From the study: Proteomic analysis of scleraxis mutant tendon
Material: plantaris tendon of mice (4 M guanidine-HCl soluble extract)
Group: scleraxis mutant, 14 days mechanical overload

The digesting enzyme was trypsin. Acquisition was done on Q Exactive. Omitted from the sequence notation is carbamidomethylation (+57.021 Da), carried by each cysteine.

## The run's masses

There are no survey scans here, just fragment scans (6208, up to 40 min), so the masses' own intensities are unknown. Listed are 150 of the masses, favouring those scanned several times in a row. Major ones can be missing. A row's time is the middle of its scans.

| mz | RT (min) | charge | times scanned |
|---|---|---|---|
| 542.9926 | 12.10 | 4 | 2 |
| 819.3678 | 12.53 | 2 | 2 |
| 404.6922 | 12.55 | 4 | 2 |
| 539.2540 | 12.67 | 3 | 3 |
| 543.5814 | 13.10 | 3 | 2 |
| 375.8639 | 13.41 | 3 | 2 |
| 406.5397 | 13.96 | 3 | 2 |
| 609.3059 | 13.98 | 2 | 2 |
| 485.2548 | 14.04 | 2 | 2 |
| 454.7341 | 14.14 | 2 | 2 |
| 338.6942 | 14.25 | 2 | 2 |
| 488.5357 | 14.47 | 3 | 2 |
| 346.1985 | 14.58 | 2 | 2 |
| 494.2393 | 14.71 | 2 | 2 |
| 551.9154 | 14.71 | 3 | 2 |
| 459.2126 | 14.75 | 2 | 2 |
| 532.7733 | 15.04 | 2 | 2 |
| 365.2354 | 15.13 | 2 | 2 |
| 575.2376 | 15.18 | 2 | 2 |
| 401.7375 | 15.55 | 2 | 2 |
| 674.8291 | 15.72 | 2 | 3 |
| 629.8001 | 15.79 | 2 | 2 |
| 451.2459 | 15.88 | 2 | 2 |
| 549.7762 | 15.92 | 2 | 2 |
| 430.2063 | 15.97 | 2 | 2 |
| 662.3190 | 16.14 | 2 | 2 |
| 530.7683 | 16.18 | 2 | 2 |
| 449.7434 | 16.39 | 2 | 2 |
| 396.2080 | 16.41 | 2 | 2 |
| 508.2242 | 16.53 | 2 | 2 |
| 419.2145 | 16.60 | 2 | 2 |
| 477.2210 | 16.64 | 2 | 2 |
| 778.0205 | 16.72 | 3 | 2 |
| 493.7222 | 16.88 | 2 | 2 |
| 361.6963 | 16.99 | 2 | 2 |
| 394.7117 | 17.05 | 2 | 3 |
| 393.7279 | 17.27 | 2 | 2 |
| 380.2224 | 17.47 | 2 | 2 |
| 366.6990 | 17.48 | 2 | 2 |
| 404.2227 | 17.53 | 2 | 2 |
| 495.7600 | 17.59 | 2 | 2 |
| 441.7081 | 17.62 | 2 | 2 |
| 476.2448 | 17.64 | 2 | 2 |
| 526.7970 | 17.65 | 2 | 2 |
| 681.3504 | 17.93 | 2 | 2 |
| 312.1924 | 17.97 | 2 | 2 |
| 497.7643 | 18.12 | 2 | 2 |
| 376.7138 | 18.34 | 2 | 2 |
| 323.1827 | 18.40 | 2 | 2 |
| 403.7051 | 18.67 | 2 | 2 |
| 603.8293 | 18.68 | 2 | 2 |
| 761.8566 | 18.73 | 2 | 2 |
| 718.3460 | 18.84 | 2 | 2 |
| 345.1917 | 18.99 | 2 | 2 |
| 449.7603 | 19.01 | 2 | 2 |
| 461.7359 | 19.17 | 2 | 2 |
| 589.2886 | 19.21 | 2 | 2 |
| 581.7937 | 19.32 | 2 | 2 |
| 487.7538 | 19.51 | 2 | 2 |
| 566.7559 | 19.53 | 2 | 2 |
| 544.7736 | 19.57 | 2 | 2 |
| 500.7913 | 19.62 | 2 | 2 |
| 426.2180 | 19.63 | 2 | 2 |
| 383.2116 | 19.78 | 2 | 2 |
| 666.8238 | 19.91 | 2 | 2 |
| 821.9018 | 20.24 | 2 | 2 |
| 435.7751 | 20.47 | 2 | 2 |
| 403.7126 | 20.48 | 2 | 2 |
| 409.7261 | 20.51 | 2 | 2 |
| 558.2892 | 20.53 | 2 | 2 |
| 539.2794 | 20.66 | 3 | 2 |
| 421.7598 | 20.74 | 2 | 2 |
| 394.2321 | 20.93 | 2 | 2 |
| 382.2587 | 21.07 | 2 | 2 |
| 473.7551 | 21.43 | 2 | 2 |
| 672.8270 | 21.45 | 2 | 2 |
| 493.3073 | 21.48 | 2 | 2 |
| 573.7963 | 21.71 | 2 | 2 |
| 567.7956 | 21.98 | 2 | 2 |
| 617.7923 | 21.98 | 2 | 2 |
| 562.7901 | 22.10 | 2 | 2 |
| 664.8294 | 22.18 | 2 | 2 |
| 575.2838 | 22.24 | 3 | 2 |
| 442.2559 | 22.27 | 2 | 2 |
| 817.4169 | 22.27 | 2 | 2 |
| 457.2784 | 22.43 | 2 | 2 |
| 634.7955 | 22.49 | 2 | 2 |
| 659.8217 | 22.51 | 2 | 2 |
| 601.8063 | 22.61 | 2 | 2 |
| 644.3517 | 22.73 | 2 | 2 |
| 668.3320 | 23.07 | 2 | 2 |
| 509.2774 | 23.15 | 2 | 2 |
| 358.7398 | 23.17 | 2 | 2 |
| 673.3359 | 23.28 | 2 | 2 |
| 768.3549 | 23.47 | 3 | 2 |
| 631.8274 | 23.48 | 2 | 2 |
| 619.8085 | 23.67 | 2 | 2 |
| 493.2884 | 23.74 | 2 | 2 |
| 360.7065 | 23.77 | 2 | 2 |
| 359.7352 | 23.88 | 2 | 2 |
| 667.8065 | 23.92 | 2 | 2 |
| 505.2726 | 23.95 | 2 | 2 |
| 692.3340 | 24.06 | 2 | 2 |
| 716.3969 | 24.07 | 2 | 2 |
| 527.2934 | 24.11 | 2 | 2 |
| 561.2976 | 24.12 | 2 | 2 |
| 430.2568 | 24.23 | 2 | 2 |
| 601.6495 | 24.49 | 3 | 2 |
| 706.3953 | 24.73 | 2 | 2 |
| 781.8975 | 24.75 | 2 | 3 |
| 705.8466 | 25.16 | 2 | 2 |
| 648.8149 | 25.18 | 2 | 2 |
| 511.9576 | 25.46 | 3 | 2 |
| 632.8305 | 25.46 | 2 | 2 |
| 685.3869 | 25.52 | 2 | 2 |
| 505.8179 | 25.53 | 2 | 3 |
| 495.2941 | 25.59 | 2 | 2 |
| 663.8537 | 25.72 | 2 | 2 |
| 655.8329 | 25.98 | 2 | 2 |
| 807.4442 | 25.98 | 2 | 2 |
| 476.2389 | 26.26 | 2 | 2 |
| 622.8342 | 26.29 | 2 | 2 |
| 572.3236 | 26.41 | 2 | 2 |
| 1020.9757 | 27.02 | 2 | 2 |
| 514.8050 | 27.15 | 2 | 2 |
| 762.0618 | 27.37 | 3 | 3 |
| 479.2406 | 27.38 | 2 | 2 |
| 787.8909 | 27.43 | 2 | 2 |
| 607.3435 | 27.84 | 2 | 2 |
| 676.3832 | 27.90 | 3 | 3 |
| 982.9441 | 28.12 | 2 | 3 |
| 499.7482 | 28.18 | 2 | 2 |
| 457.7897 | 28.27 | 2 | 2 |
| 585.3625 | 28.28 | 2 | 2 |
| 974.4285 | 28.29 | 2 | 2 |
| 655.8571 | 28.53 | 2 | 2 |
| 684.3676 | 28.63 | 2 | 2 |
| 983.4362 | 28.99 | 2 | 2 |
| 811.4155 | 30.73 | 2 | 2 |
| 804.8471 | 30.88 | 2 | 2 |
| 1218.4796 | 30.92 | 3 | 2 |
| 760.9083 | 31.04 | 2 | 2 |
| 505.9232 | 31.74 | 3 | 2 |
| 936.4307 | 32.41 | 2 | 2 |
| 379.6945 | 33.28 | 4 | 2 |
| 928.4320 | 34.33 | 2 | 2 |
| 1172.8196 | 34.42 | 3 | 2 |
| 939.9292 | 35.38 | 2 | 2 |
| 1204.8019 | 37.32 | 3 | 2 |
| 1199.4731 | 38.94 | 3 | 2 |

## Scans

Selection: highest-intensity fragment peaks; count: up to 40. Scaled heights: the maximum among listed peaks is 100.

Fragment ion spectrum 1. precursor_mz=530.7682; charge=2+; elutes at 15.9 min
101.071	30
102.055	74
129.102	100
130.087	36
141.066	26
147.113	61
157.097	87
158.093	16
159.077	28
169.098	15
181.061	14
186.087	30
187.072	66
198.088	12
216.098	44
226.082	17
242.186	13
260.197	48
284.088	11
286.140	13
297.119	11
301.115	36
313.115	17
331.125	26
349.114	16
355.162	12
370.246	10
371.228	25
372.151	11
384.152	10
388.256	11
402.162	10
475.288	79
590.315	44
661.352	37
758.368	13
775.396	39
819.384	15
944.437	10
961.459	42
Potential peptides:
1) VGENADSQIK (very strong, 99%)
Protein: Histone H1.0 (H1-0, P10922)
Ion assignments: {"101.071": "Q immonium", "102.055": "E immonium", "129.102": "a2", "130.087": "y1-NH3", "147.113": "y1", "157.097": "b2", "158.093": "internal-NA-CO", "159.077": "internal-GE-CO", "186.087": "internal-NA", "187.072": "internal-GE", "198.088": "internal-SQ-H2O", "216.098": "internal-SQ", "242.186": "y2-H2O", "260.197": "y2", "286.140": "b3", "301.115": "internal-GEN", "313.115": "internal-DSQ-H2O", "331.125": "internal-DSQ", "370.246": "y3-H2O", "371.228": "y3-NH3", "372.151": "internal-GENA", "388.256": "y3", "402.162": "internal-ADSQ", "475.288": "y4", "590.315": "y5", "661.352": "y6", "758.368": "y7-NH3", "775.396": "y7", "944.437": "y9-NH3", "961.459": "y9"}

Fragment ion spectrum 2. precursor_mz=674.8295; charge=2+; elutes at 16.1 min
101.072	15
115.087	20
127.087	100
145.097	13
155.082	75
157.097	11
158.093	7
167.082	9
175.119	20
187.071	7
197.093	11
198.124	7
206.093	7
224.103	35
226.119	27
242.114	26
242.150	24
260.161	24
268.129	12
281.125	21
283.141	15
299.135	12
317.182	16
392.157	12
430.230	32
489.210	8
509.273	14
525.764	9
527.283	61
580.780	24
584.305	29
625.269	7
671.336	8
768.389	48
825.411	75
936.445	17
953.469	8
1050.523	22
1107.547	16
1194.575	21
Potential peptides:
1) GPSGPQGPSGPP[Oxidation]GP[Oxidation]K (moderate, 75%)
Protein: Collagen alpha-1(I) chain (Col1a1, P11087), if the peptide is right
Ion assignments: {"101.072": "Q immonium", "127.087": "a2", "155.082": "b2", "198.124": "internal-PQ-CO", "224.103": "b3-H2O", "226.119": "internal-PQ", "242.114": "b3", "242.150": "y2-H2O", "260.161": "y2", "268.129": "internal-GPP[Oxidation]", "281.125": "b4-H2O", "283.141": "internal-GPQ", "299.135": "b4", "317.182": "y3", "430.230": "y4", "525.764": "y11²⁺", "527.283": "y5", "584.305": "y6", "671.336": "y7", "768.389": "y8", "825.411": "y9", "936.445": "y10-NH3", "953.469": "y10", "1050.523": "y11", "1107.547": "y12", "1194.575": "y13"}

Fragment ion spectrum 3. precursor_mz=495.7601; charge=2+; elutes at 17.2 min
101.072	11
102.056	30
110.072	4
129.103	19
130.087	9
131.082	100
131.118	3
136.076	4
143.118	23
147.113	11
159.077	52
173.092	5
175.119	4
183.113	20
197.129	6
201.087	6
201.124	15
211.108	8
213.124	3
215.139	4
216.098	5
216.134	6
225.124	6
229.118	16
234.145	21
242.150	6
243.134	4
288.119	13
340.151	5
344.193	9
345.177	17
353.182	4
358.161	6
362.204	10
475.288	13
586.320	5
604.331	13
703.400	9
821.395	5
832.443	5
Potential peptides:
1) SAEVELQSK (very strong, 99%)
Protein: Plectin (Plec, Q9QXS1)
Ion assignments: {"101.072": "Q immonium", "102.056": "E immonium", "129.103": "y1-H2O", "130.087": "y1-NH3", "131.082": "a2", "147.113": "y1", "159.077": "b2", "173.092": "internal-AE-CO", "201.087": "internal-AE", "201.124": "internal-EV-CO", "211.108": "internal-EV-H2O", "215.139": "internal-EL-CO", "216.098": "internal-QS", "216.134": "y2-H2O", "225.124": "internal-EL-H2O", "229.118": "internal-EV", "234.145": "y2", "242.150": "internal-LQ", "243.134": "internal-EL", "288.119": "b3", "340.151": "internal-EVE-H2O", "344.193": "y3-H2O", "345.177": "y3-NH3", "358.161": "internal-EVE", "362.204": "y3", "475.288": "y4", "586.320": "y5-H2O", "604.331": "y5", "703.400": "y6", "832.443": "y7"}

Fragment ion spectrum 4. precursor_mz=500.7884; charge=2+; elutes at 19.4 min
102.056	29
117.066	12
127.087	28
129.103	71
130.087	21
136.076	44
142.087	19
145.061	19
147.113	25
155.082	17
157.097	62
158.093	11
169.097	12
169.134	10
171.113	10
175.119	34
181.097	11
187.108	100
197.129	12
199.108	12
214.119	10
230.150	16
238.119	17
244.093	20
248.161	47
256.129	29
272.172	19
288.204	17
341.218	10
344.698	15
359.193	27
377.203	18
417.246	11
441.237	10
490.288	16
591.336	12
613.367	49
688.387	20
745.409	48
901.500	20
Potential peptides:
1) VGVGPTIETK (very strong, 99%)
Protein: Titin (Ttn, A2ASS6)
Ion assignments: {"102.056": "E immonium", "127.087": "internal-GP-CO", "129.103": "a2", "130.087": "y1-NH3", "147.113": "y1", "155.082": "internal-GP", "157.097": "b2", "171.113": "internal-PT-CO", "181.097": "internal-PT-H2O", "199.108": "internal-PT", "214.119": "internal-GVG", "230.150": "y2-H2O", "238.119": "internal-GPT-H2O", "248.161": "y2", "256.129": "internal-GPT", "344.698": "y6²⁺", "359.193": "y3-H2O", "377.203": "y3", "441.237": "internal-PTIE", "490.288": "y4", "591.336": "y5", "688.387": "y6", "745.409": "y7", "901.500": "y9"}

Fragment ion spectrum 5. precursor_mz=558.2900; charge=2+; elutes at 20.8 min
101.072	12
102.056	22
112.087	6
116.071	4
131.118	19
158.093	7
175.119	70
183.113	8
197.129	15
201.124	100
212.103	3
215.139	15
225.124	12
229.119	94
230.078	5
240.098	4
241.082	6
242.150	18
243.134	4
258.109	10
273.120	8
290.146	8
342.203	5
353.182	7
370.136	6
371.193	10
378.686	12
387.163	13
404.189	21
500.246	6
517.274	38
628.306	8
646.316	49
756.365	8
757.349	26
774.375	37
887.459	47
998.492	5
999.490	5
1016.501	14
Potential peptides:
1) VELQELNDR (very strong, 99%)
Protein: Vimentin (Vim, P20152) (or a close relative)
Ion assignments: {"101.072": "Q immonium", "102.056": "E immonium", "112.087": "R-NH3 immonium", "158.093": "y1-NH3", "175.119": "y1", "201.124": "a2", "215.139": "internal-EL-CO", "225.124": "internal-EL-H2O", "229.119": "b2", "230.078": "internal-ND", "240.098": "internal-QE-H2O", "242.150": "internal-LQ", "243.134": "internal-EL", "258.109": "internal-QE", "273.120": "y2-NH3", "290.146": "y2", "342.203": "b3", "353.182": "internal-ELQ-H2O", "371.193": "internal-ELQ", "378.686": "y6-H2O²⁺", "387.163": "y3-NH3", "404.189": "y3", "500.246": "y4-NH3", "517.274": "y4", "628.306": "y5-H2O", "646.316": "y5", "756.365": "y6-H2O", "757.349": "y6-NH3", "774.375": "y6", "887.459": "y7", "998.492": "y8-H2O", "999.490": "y8-H2O+i", "1016.501": "y8"}

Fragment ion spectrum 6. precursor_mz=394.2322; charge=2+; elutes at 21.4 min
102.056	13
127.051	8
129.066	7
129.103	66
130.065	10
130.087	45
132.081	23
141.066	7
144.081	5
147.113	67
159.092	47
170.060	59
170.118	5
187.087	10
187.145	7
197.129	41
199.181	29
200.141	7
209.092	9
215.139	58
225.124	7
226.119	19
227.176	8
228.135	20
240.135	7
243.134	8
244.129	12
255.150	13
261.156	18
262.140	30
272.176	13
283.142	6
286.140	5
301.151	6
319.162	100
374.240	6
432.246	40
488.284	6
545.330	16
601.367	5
Potential peptides:
1) ELLIGDK (very strong, 98%)
Protein: Periostin (Postn, Q62009)
Ion assignments: {"102.056": "a1", "129.103": "y1-H2O", "130.087": "y1-NH3", "147.113": "y1", "199.181": "internal-LL-CO", "215.139": "a2", "225.124": "b2-H2O", "227.176": "internal-LL", "243.134": "b2", "244.129": "y2-H2O", "262.140": "y2", "286.140": "internal-IGD", "301.151": "y3-H2O", "319.162": "y3", "432.246": "y4", "545.330": "y5"}

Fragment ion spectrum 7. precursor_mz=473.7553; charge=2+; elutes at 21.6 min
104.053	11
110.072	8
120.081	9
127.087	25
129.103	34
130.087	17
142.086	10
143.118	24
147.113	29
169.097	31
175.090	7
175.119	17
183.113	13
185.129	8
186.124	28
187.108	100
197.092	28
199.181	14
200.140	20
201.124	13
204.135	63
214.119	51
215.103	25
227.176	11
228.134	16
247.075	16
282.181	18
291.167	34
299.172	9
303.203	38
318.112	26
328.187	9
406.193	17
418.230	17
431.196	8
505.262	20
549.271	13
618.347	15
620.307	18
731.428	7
Potential peptides:
1) VNLAMDVGK (very strong, 99%)
Protein: Pyruvate kinase PKM (Pkm, P52480)
Ion assignments: {"104.053": "M immonium", "129.103": "y1-H2O", "130.087": "y1-NH3", "147.113": "y1", "185.129": "internal-LA", "186.124": "a2", "187.108": "y2-NH3", "197.092": "b2-NH3", "200.140": "internal-NL-CO", "204.135": "y2", "214.119": "b2", "215.103": "internal-DV", "228.134": "internal-NL", "247.075": "internal-MD", "299.172": "internal-NLA", "303.203": "y3", "318.112": "internal-AMD", "418.230": "y4", "431.196": "internal-LAMD", "549.271": "y5", "620.307": "y6"}

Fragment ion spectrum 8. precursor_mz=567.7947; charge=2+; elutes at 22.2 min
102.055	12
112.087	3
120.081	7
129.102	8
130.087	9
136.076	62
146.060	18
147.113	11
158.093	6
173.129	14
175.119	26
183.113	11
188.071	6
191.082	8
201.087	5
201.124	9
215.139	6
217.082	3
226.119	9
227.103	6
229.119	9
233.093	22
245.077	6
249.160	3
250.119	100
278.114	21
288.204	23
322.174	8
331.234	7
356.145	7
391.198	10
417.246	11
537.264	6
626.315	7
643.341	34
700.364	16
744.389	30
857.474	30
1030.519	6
Potential peptides:
1) NYITPEELR (very strong, 99%)
Protein: Alpha-actinin-3 (Actn3, O88990)
Ion assignments: {"102.055": "E immonium", "112.087": "R-NH3 immonium", "136.076": "Y immonium", "158.093": "y1-NH3", "175.119": "y1", "215.139": "internal-IT", "227.103": "internal-PE", "250.119": "a2", "278.114": "b2", "288.204": "y2", "322.174": "y5²⁺", "356.145": "internal-PEE", "391.198": "b3", "417.246": "y3", "626.315": "y5-NH3", "643.341": "y5", "744.389": "y6", "857.474": "y7"}

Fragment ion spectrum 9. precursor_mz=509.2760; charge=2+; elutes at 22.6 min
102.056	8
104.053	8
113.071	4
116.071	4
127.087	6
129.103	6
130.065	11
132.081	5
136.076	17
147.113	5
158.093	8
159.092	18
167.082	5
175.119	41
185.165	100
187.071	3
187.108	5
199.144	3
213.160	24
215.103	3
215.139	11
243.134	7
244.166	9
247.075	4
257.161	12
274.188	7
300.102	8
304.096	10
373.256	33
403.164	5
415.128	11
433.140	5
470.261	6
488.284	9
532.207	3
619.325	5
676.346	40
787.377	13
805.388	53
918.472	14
Potential peptides:
1) VLEGMDVVR (very strong, 99%)
Protein: Peptidyl-prolyl cis-trans isomerase B (Ppib, P24369)
Ion assignments: {"102.056": "E immonium", "104.053": "M immonium", "158.093": "y1-NH3", "175.119": "y1", "185.165": "a2", "187.071": "internal-EG", "187.108": "internal-DV-CO", "199.144": "internal-VV", "213.160": "b2", "215.103": "internal-DV", "215.139": "internal-LE-CO", "243.134": "internal-LE", "247.075": "internal-MD", "257.161": "y2-NH3", "274.188": "y2", "304.096": "internal-GMD", "373.256": "y3", "403.164": "internal-GMDV", "433.140": "internal-EGMD", "488.284": "y4", "619.325": "y5", "676.346": "y6", "787.377": "y7-H2O", "805.388": "y7", "918.472": "y8"}

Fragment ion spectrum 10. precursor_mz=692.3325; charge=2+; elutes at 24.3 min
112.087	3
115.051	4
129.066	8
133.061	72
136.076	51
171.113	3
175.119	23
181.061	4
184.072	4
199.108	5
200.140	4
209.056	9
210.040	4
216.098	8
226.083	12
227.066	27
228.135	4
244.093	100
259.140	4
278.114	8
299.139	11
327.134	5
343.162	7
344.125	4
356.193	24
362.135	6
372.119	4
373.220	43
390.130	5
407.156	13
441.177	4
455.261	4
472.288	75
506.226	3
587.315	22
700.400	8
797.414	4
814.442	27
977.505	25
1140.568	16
Potential peptides:
1) DQYYNIDVPTR (very strong, 99%)
Protein: Proteoglycan 4 (Prg4, Q9JM99)
Ion assignments: {"112.087": "R-NH3 immonium", "136.076": "Y immonium", "171.113": "internal-PT-CO", "175.119": "y1", "199.108": "internal-PT", "200.140": "internal-NI-CO", "216.098": "a2", "226.083": "b2-H2O", "227.066": "b2-NH3", "228.135": "internal-NI", "244.093": "b2", "259.140": "y2-NH3", "278.114": "internal-YN", "299.139": "internal-YY-CO", "327.134": "internal-YY", "343.162": "internal-NID", "356.193": "y3-NH3", "373.220": "y3", "390.130": "b3-NH3", "407.156": "b3", "441.177": "internal-YYN", "455.261": "y4-NH3", "472.288": "y4", "506.226": "internal-YNID", "587.315": "y5", "700.400": "y6", "797.414": "y7-NH3", "814.442": "y7", "977.505": "y8", "1140.568": "y9"}

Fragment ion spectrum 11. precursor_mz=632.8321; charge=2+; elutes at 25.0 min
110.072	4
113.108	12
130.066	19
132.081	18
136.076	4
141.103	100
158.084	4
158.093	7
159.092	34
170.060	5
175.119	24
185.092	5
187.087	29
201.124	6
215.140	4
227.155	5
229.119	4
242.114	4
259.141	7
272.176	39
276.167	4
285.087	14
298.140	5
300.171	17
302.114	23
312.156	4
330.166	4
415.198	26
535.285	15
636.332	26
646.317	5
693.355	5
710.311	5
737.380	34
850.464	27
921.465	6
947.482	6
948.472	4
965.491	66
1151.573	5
Potential peptides:
1) LWDLTTGTTTR (very strong, 99%)
Protein: Small ribosomal subunit protein RACK1 (Rack1, P68040)
Ion assignments: {"158.093": "y1-NH3", "159.092": "W immonium", "175.119": "y1", "201.124": "internal-DL-CO", "215.140": "internal-LT", "229.119": "internal-DL", "259.141": "y2-NH3", "272.176": "a2", "276.167": "y2", "300.171": "b2", "302.114": "internal-WD", "312.156": "internal-DLT-H2O", "330.166": "internal-DLT", "415.198": "b3", "535.285": "y5", "636.332": "y6", "737.380": "y7", "850.464": "y8", "947.482": "y9-H2O", "948.472": "y9-NH3", "965.491": "y9", "1151.573": "y10"}

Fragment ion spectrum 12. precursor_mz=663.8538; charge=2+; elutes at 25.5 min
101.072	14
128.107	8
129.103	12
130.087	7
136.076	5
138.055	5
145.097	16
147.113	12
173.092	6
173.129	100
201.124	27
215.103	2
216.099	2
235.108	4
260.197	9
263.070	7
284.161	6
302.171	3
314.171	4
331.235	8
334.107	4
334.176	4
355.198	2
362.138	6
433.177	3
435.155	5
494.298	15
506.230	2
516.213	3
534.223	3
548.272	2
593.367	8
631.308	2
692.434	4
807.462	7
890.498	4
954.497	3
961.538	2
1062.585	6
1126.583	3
Potential peptides:
1) TVTAM[Oxidation]DVVYALK (very strong, 99%)
Protein: Histone H4 (H4c1, P62806)
Ion assignments: {"129.103": "y1-H2O", "130.087": "y1-NH3", "136.076": "Y immonium", "145.097": "internal-TA-CO", "147.113": "y1", "173.092": "internal-TA", "173.129": "a2", "201.124": "b2", "215.103": "internal-DV", "235.108": "internal-YA", "260.197": "y2", "263.070": "internal-M[Oxidation]D", "284.161": "b3-H2O", "302.171": "b3", "314.171": "internal-DVV", "331.235": "y3", "334.107": "internal-AM[Oxidation]D", "334.176": "internal-VYA", "355.198": "b4-H2O", "362.138": "internal-M[Oxidation]DV", "433.177": "internal-AM[Oxidation]DV", "435.155": "internal-TAM[Oxidation]D", "494.298": "y4", "593.367": "y5", "692.434": "y6", "807.462": "y7", "890.498": "y8-CH4SO", "954.497": "y8", "961.538": "y9-CH4SO", "1062.585": "y10-CH4SO", "1126.583": "y10"}

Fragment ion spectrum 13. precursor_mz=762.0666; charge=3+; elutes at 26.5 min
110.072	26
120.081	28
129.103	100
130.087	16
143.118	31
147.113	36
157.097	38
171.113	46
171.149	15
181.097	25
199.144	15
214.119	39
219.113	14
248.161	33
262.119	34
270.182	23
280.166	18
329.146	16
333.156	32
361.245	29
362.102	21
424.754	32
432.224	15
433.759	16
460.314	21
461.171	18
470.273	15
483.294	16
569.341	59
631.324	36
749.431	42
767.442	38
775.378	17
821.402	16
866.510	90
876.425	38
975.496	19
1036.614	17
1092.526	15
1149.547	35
Potential peptides:
1) GVVNFAVVITDGHVTGSPCGGIK (strong, 90%)
Protein: Collagen alpha-2(VI) chain (Col6a2, Q02788)
Ion assignments: {"110.072": "H immonium", "120.081": "F immonium", "129.103": "a2", "130.087": "y1-NH3", "147.113": "y1", "157.097": "b2", "270.182": "internal-AVV", "333.156": "internal-NFA", "432.224": "internal-VNFA", "631.324": "y6", "775.378": "y8", "876.425": "y9", "975.496": "y10"}
Likely co-fragmented peptide: KQNVVPTVVAVGGDVDMDVLTK, 3+, precursor 762.08. Ions: y2 248.161, y3 361.245, y4 460.314, b4 470.273, b5 569.341, b7 767.442, b8 866.510, b10 1036.614, y10 1092.526, y11 1149.547

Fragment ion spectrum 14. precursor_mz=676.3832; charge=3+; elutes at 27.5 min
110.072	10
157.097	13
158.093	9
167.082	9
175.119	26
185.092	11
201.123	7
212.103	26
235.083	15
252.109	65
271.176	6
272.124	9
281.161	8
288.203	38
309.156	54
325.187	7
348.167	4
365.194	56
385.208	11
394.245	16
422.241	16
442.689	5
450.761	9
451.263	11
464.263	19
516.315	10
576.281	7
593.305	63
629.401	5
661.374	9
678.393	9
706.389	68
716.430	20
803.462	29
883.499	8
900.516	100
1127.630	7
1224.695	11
Potential peptides:
1) NHLVEIPPNLPSSLVELR (very strong, 99%)
Protein: Biglycan (Bgn, P28653)
Ion assignments: {"110.072": "H immonium", "157.097": "internal-PS-CO", "158.093": "y1-NH3", "167.082": "internal-PS-H2O", "175.119": "y1", "185.092": "internal-PS", "201.123": "internal-SL", "212.103": "internal-PN", "235.083": "b2-NH3", "252.109": "b2", "271.176": "y2-NH3", "272.124": "internal-PSS", "288.203": "y2", "309.156": "internal-PPN", "325.187": "internal-PNL", "348.167": "b3-NH3", "365.194": "b3", "385.208": "internal-LPSS", "422.241": "internal-IPPN", "450.761": "y8²⁺", "464.263": "b4", "516.315": "y4", "576.281": "b5-NH3", "593.305": "b5", "629.401": "y5", "661.374": "y12²⁺", "678.393": "a6", "706.389": "b6", "716.430": "y6", "803.462": "y7", "900.516": "y8", "1127.630": "b10"}

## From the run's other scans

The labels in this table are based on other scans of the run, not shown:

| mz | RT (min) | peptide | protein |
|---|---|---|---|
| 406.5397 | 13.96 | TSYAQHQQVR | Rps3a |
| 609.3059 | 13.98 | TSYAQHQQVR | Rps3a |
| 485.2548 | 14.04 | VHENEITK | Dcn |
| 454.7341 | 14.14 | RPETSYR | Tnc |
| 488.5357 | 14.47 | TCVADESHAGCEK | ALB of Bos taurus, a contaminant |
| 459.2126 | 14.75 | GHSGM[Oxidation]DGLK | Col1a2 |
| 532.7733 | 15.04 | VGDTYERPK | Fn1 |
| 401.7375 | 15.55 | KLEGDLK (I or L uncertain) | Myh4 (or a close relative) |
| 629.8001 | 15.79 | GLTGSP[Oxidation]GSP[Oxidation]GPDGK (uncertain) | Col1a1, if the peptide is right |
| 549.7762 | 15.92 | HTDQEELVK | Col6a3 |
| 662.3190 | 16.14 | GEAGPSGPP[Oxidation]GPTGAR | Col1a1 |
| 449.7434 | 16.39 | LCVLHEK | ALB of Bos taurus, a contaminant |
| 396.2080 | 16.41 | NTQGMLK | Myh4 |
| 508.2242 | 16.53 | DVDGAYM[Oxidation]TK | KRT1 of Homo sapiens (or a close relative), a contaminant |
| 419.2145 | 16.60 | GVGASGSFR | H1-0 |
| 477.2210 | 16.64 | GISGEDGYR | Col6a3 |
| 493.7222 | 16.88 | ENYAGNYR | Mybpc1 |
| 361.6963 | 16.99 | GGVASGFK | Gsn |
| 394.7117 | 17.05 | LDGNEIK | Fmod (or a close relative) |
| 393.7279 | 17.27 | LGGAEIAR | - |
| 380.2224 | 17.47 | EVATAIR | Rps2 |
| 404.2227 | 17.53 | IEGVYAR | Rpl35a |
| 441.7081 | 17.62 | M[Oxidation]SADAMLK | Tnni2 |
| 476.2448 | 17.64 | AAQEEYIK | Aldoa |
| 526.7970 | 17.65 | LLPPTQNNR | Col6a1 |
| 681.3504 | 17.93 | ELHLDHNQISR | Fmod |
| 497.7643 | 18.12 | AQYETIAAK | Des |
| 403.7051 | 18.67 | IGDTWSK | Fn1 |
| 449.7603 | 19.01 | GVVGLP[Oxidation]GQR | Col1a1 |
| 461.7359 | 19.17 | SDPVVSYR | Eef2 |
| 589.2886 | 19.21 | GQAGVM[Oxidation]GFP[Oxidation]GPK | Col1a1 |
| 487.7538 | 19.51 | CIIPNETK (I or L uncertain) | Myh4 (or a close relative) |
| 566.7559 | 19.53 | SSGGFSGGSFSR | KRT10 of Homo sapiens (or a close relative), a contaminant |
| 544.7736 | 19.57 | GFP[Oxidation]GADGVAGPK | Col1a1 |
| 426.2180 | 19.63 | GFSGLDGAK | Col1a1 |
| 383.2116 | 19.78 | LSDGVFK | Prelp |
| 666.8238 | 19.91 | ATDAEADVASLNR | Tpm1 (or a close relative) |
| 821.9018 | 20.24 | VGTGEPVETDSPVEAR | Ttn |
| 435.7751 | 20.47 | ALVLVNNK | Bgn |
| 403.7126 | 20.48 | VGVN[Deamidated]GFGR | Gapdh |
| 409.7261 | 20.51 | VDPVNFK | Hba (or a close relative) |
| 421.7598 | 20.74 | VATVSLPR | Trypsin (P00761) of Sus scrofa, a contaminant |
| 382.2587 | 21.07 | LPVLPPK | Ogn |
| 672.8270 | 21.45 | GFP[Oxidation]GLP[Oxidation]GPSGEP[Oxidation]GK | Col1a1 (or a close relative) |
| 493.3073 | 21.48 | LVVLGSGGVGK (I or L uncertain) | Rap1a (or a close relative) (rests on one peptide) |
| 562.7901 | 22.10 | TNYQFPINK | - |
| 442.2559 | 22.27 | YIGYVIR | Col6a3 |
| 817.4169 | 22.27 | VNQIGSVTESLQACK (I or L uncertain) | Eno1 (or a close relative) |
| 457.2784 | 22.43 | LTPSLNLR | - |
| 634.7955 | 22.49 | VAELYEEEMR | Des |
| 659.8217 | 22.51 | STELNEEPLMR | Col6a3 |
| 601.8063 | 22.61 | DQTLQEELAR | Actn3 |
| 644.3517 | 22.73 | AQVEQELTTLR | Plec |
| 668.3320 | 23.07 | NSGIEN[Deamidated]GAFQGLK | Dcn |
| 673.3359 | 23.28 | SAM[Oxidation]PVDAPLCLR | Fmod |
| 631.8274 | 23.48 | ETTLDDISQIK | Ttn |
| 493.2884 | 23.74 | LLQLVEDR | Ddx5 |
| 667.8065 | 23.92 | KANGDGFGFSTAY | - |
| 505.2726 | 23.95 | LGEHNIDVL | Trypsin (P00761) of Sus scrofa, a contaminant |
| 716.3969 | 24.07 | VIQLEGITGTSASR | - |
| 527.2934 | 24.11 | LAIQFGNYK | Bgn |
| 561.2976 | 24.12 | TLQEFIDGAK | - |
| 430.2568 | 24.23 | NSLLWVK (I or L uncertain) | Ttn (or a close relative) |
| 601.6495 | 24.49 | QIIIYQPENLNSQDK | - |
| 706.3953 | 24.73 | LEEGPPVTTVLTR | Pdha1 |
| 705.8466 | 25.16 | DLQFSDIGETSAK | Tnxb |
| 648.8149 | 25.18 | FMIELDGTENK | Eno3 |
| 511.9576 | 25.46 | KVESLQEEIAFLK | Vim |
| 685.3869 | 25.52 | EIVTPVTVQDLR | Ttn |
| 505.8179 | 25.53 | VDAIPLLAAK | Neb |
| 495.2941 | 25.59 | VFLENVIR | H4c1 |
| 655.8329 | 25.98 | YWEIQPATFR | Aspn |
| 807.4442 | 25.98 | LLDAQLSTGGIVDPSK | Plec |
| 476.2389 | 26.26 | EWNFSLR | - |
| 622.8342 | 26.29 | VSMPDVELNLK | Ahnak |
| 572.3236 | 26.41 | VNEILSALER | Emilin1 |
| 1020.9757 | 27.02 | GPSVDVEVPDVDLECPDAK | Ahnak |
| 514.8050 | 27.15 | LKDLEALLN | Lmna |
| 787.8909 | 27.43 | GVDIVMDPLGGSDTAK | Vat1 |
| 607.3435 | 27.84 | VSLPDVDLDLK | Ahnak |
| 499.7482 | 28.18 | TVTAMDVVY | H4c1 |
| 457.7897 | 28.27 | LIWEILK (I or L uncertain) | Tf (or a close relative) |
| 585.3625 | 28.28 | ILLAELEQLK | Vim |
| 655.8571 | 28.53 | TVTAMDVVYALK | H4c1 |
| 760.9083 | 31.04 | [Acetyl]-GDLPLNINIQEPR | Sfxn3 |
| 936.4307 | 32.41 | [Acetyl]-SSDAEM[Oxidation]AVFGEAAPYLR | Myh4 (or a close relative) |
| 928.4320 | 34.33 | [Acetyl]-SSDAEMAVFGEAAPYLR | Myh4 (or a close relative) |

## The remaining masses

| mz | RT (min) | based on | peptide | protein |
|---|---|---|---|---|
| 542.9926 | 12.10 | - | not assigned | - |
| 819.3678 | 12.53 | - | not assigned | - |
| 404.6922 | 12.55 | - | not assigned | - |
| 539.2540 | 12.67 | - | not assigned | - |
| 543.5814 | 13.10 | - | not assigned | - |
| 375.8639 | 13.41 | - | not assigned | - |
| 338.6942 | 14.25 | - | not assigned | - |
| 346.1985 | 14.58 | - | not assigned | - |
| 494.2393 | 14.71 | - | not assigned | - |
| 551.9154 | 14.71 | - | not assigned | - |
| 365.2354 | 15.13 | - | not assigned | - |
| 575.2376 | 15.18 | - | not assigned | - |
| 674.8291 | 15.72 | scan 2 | GPSGPQGPSGPP[Oxidation]GP[Oxidation]K (uncertain) | Col1a1, if the peptide is right |
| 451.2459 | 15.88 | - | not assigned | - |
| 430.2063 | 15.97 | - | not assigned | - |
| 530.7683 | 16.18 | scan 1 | VGENADSQIK | H1-0 |
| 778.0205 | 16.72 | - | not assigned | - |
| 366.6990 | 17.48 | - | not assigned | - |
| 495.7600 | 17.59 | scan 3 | SAEVELQSK | Plec |
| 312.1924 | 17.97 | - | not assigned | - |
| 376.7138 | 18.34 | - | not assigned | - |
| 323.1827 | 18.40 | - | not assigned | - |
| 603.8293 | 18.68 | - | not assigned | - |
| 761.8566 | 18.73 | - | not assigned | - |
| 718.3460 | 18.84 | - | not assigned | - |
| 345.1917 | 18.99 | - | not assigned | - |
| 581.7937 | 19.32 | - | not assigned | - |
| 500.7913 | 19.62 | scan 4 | VGVGPTIETK | Ttn |
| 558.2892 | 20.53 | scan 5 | VELQELNDR | Vim (or a close relative) |
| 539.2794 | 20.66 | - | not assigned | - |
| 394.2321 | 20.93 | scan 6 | ELLIGDK | Postn |
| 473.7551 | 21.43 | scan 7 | VNLAMDVGK | Pkm |
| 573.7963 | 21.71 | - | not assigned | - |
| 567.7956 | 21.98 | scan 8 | NYITPEELR | Actn3 |
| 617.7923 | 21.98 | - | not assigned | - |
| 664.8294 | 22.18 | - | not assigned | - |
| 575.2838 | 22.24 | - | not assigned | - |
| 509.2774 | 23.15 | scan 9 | VLEGMDVVR | Ppib |
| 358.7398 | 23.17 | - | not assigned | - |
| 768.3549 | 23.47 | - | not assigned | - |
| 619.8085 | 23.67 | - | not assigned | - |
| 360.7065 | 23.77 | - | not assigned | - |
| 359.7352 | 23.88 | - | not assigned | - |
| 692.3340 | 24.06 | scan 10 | DQYYNIDVPTR | Prg4 |
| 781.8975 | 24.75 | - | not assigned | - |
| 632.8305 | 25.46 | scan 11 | LWDLTTGTTTR | Rack1 |
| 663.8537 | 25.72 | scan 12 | TVTAM[Oxidation]DVVYALK | H4c1 |
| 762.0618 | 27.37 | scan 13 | GVVNFAVVITDGHVTGSPCGGIK | Col6a2 |
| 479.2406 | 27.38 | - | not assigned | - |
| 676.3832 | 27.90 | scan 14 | NHLVEIPPNLPSSLVELR | Bgn |
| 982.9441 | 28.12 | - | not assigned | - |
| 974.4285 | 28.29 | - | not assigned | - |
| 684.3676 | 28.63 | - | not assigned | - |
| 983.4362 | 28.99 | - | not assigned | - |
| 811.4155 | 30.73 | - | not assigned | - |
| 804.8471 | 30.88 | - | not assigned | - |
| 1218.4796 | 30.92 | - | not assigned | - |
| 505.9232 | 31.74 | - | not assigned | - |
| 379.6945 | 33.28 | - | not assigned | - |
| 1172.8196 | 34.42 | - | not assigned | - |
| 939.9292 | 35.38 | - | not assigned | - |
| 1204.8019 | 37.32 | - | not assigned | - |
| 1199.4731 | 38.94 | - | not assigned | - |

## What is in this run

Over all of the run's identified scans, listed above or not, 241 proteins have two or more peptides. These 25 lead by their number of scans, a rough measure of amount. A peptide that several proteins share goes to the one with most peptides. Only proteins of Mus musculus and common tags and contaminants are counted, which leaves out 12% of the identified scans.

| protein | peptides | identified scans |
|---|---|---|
| Titin (Ttn, A2ASS6) | 274 | 280 |
| Myosin-4 (Myh4, Q5SX39) | 136 | 226 |
| Collagen alpha-3(VI) chain (Col6a3, E9PWQ3) | 85 | 110 |
| Fibronectin (Fn1, P11276) | 70 | 94 |
| Collagen alpha-1(XII) chain (Col12a1, Q60847) | 77 | 93 |
| Vimentin (Vim, P20152) | 43 | 65 |
| Albumin (ALB, P02769, Bos taurus), a common contaminant | 43 | 63 |
| Prelamin-A/C (Lmna, P48678) | 44 | 62 |
| Tenascin (Tnc, Q80YX1) | 53 | 60 |
| Plectin (Plec, Q9QXS1) | 55 | 57 |
| Collagen alpha-1(I) chain (Col1a1, P11087) | 31 | 57 |
| Myosin-1 (Myh1, Q5SX40) | 39 | 51 |
| Collagen alpha-2(I) chain (Col1a2, Q01149) | 38 | 51 |
| Keratin, type I cytoskeletal 10 (KRT10, P13645, Homo sapiens), a common contaminant | 30 | 51 |
| Nebulin (Neb, A0A571BF58) | 46 | 46 |
| Keratin, type II cytoskeletal 2 epidermal (KRT2, P35908, Homo sapiens), a common contaminant | 31 | 43 |
| Actin, cytoplasmic 2 (Actg1, P63260) | 21 | 43 |
| Periostin (Postn, Q62009) | 27 | 35 |
| Myosin-binding protein C, slow-type (Mybpc1, A0A571BEN1) | 29 | 34 |
| Keratin, type II cytoskeletal 1 (KRT1, P04264, Homo sapiens), a common contaminant | 21 | 33 |
| Myosin-9 (Myh9, Q8VDD5) | 29 | 31 |
| Biglycan (Bgn, P28653) | 19 | 29 |
| Collagen alpha-2(VI) chain (Col6a2, Q02788) | 23 | 28 |
| Myocilin (Myoc, O70624) | 21 | 28 |
| Thrombospondin-4 (Thbs4, Q9Z1T2) | 19 | 27 |